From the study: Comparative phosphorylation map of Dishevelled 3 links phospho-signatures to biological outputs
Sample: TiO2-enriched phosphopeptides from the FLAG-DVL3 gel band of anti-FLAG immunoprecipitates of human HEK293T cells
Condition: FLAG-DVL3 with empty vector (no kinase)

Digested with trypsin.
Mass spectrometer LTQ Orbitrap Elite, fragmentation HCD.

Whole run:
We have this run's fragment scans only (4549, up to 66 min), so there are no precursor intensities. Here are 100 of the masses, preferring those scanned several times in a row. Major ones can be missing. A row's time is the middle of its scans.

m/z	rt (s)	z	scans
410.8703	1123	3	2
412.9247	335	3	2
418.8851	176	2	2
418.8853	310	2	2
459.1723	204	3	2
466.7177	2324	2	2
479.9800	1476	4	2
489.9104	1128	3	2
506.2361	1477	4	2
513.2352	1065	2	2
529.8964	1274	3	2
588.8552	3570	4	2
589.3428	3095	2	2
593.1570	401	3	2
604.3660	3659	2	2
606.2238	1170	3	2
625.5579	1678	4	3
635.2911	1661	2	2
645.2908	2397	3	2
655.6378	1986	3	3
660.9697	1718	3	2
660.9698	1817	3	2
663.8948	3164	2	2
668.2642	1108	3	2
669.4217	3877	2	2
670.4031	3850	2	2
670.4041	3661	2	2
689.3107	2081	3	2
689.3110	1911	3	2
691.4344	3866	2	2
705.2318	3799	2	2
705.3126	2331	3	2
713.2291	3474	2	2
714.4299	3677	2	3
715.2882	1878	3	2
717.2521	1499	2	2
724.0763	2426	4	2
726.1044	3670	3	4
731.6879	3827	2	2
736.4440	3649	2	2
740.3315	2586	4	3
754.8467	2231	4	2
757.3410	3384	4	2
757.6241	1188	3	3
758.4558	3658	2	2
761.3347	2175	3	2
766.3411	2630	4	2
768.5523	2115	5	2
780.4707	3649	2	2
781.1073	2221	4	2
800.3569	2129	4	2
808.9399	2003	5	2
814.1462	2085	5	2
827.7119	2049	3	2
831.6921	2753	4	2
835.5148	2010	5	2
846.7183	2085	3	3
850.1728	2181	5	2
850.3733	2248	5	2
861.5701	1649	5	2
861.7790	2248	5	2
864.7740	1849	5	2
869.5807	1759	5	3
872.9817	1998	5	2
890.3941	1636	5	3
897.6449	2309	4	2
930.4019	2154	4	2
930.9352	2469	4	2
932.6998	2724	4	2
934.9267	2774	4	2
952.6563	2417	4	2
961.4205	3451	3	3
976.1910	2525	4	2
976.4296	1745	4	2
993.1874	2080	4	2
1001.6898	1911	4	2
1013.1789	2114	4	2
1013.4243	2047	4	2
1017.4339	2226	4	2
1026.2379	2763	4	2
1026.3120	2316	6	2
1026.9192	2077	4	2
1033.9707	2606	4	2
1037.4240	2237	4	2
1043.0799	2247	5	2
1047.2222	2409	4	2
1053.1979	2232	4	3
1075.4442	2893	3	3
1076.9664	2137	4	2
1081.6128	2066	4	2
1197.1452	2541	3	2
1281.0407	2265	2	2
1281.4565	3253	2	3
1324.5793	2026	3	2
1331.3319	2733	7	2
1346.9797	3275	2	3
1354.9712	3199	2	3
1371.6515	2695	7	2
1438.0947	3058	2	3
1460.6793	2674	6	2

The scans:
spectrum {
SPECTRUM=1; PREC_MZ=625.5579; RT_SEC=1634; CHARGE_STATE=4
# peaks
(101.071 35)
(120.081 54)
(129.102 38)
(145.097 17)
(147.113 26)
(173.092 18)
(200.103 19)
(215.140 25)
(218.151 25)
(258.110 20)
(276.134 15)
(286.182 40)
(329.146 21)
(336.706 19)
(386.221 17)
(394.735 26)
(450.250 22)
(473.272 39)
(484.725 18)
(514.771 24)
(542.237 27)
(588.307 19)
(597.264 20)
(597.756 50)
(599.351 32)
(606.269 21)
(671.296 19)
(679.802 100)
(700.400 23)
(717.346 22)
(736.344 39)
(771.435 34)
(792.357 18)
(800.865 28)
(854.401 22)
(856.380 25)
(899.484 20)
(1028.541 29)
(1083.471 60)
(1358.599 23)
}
Fragment annotation:
imm(Q)	101.071
imm(F)	120.081
b2^2+	129.102
TA-28 internal	145.097
y1	147.113
TA internal	173.092
AQ internal	200.103
y2	218.151
QE internal	258.110
FQ internal	276.134
AQE internal	329.146
b7^2+	386.221
b8^2+	450.250
y5	473.272
y9^2+	484.725
b9^2+	514.771
y10^2+	542.237
y11-18^2+	597.264
y11-17^2+	597.756
b5	599.351
y11^2+	606.269
y12-17^2+	671.296
y12^2+	679.802
b6	700.400
y7	717.346
y13^2+	736.344
b7	771.435
y14-17^2+	792.357
y14^2+	800.865
y8	854.401
y15-17^2+	856.380
b9	1028.541
y10	1083.471
y12	1358.599
Best candidate: KKDQVTAQEIFQDNHEDGPTAK (almost certain, 99%)
From: X-ray repair cross-complementing protein 5 (XRCC5, P13010)

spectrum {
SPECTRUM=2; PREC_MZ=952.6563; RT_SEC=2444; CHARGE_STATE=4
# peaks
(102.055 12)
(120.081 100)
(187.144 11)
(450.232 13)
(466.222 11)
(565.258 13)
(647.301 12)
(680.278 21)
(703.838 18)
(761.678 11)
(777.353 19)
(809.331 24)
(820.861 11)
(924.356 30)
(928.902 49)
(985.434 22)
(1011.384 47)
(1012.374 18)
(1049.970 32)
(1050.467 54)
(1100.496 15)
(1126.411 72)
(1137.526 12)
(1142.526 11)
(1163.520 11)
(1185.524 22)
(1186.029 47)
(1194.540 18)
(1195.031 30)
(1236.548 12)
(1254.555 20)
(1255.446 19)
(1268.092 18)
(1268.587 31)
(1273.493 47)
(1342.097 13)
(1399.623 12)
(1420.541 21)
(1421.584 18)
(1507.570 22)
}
Fragment annotation:
imm(E)	102.055
imm(F)	120.081
y4	450.232
b8^2+	466.222
y5	565.258
b12^2+	647.301
y6	680.278
b13^2+	703.838
b14^2+	777.353
y7	809.331
b15^2+	820.861
y8	924.356
b17^2+	928.902
b18^2+	985.434
y9	1011.384
b19^2+	1049.970
b19^2+ isotope	1050.467
b20^2+	1100.496
y10	1126.411
b21-17^2+	1142.526
b22-18^2+	1185.524
b22-17^2+	1186.029
b22^2+	1194.540
y11-18	1255.446
b23^2+	1268.092
b23^2+ isotope	1268.587
y11	1273.493
y12	1420.541
y13	1507.570
Best candidate: RREPGGYDSSSTLM(+15.99)SSELETTSFFDSDEDDSTSR (almost certain, 99%)
From: Segment polarity protein dishevelled homolog DVL-3 (DVL3, Q92997)

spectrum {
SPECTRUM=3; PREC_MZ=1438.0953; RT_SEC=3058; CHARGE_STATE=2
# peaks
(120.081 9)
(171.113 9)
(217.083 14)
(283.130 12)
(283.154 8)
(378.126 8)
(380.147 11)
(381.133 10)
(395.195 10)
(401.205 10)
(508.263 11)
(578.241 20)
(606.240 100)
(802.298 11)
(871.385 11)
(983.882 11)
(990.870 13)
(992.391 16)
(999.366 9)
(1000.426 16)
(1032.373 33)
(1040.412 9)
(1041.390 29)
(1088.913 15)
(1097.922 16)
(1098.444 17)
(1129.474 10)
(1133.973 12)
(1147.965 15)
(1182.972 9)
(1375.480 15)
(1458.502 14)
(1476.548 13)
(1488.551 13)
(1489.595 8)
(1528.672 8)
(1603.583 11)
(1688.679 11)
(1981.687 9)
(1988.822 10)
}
Fragment annotation:
imm(F)	120.081
VA internal	171.113
DT internal	217.083
y2	283.130
b3-98	283.154
y3-18	380.147
b3	381.133
PPAE internal	395.195
AIDT internal	401.205
b5-98	508.263
a5	578.241
b5	606.240
b14^2+	802.298
b8	871.385
b17^2+	990.870
b18-98^2+	992.391
b9	1000.426
b18-18^2+	1032.373
b18^2+	1041.390
b19-18^2+	1088.913
b19^2+	1097.922
b10	1129.474
b21-98^2+	1133.973
b21^2+	1182.972
b13	1488.551
b14	1603.583
Best candidate: GRS(+79.97)PQPPAEEDEDDFDDTLVAIDTY (almost certain, 99%)
From: Heterogeneous nuclear ribonucleoprotein U-like protein 1 (HNRNPUL1, Q9BUJ2)

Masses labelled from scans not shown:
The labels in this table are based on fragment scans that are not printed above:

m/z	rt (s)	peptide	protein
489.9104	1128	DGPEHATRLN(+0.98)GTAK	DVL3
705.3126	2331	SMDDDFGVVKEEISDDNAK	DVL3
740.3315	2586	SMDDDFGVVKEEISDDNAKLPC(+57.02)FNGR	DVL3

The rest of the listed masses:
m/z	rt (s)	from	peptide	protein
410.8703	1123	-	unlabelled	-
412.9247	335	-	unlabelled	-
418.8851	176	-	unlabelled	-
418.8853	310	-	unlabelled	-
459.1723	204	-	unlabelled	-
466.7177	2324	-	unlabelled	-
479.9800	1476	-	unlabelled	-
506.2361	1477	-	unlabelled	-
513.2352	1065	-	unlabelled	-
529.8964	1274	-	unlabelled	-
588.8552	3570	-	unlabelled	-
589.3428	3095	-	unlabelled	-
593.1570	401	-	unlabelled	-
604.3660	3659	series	likely a PEG-type polymer or detergent, in a series with steps of C2H4O	-
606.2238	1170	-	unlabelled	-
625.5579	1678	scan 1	KKDQVTAQEIFQDNHEDGPTAK	XRCC5
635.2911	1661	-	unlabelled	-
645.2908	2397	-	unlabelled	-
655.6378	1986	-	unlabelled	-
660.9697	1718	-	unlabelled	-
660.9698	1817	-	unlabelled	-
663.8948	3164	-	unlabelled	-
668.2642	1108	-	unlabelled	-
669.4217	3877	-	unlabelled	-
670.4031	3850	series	likely a PEG-type polymer or detergent, in a series with steps of C2H4O	-
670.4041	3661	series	likely a PEG-type polymer or detergent, in a series with steps of C2H4O	-
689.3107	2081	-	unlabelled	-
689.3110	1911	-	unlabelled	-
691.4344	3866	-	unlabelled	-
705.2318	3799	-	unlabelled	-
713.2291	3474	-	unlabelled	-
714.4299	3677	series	likely a PEG-type polymer or detergent, in a series with steps of C2H4O	-
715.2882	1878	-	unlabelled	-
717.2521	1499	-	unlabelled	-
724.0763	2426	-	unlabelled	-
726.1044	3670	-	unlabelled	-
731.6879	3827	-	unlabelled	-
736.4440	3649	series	likely a PEG-type polymer or detergent, in a series with steps of C2H4O	-
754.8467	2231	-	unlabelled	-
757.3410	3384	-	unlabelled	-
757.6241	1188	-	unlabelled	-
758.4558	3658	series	likely a PEG-type polymer or detergent, in a series with steps of C2H4O	-
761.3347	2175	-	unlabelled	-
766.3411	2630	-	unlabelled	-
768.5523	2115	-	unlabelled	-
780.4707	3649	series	likely a PEG-type polymer or detergent, in a series with steps of C2H4O	-
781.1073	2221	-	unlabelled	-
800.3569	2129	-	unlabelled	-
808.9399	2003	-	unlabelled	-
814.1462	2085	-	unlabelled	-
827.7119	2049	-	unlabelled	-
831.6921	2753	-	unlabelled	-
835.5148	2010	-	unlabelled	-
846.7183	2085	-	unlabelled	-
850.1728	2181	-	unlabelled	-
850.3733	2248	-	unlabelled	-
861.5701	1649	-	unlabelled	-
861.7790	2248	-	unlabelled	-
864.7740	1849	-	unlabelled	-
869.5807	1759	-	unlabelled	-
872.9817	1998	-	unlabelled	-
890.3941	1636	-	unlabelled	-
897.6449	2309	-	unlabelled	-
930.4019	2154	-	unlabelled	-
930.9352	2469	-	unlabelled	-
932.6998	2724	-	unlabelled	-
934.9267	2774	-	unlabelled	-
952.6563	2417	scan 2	RREPGGYDSSSTLM(+15.99)SSELETTSFFDSDEDDSTSR	DVL3
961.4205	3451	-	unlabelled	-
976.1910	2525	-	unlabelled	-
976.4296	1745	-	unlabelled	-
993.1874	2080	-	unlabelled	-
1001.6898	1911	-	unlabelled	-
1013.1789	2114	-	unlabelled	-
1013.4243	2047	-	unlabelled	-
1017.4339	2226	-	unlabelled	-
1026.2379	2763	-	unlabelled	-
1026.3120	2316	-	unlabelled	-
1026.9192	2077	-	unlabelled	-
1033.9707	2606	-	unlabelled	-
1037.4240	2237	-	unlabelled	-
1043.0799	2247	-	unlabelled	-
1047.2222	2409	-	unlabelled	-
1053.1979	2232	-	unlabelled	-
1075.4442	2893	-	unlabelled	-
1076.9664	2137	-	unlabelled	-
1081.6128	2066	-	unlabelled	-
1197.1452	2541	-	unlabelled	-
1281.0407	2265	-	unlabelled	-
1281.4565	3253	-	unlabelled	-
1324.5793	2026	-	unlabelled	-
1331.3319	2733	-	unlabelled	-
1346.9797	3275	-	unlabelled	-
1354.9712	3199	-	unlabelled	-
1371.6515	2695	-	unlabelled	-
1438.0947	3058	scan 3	GRS(+79.97)PQPPAEEDEDDFDDTLVAIDTY	HNRNPUL1
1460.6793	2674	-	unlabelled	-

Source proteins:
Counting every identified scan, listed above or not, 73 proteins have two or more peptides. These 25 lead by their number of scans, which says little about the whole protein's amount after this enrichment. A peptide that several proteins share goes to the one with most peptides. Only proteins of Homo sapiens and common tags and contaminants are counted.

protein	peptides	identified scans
Segment polarity protein dishevelled homolog DVL-3 (DVL3, Q92997)	60	160
Heat shock protein HSP 90-beta (HSP90AB1, P08238)	29	32
Keratin, type II cytoskeletal 2 epidermal (KRT2, P35908), a common contaminant	26	26
Keratin, type I cytoskeletal 10 (KRT10, P13645), a common contaminant	22	23
Keratin, type II cytoskeletal 1 (KRT1, P04264), a common contaminant	18	20
Heterogeneous nuclear ribonucleoprotein U-like protein 1 (HNRNPUL1, Q9BUJ2)	17	20
Calnexin (CANX, P27824)	10	16
Nucleolar RNA helicase 2 (DDX21, Q9NR30)	10	12
Segment polarity protein dishevelled homolog DVL-2 (DVL2, O14641)	9	12
X-ray repair cross-complementing protein 5 (XRCC5, P13010)	7	11
Keratin, type I cytoskeletal 13 (KRT13, P13646), a common contaminant	9	10
Dermcidin (DCD, P81605), a common contaminant	9	9
RNA cytosine C(5)-methyltransferase NSUN2 (NSUN2, Q08J23)	7	9
Keratin, type II cytoskeletal 6A (KRT6A, P02538), a common contaminant	8	8
N-alpha-acetyltransferase 15, NatA auxiliary subunit (NAA15, Q9BXJ9)	6	8
Heat shock protein HSP 90-alpha (HSP90AA1, P07900)	7	7
Keratin, type I cytoskeletal 9 (KRT9, P35527), a common contaminant	6	6
Endoplasmin (HSP90B1, P14625)	6	6
Chymotrypsinogen A (P00766, Bos taurus), a common contaminant	6	6
26S proteasome non-ATPase regulatory subunit 2 (PSMD2, Q13200)	5	6
DNA replication licensing factor MCM3 (MCM3, P25205)	4	6
DNA replication licensing factor MCM6 (MCM6, Q14566)	5	5
RNA-binding protein EWS (EWSR1, Q01844)	4	5
DnaJ homolog subfamily C member 10 (DNAJC10, Q8IXB1)	4	4
Calmodulin-like protein 5 (CALML5, Q9NZT1), a common contaminant	4	4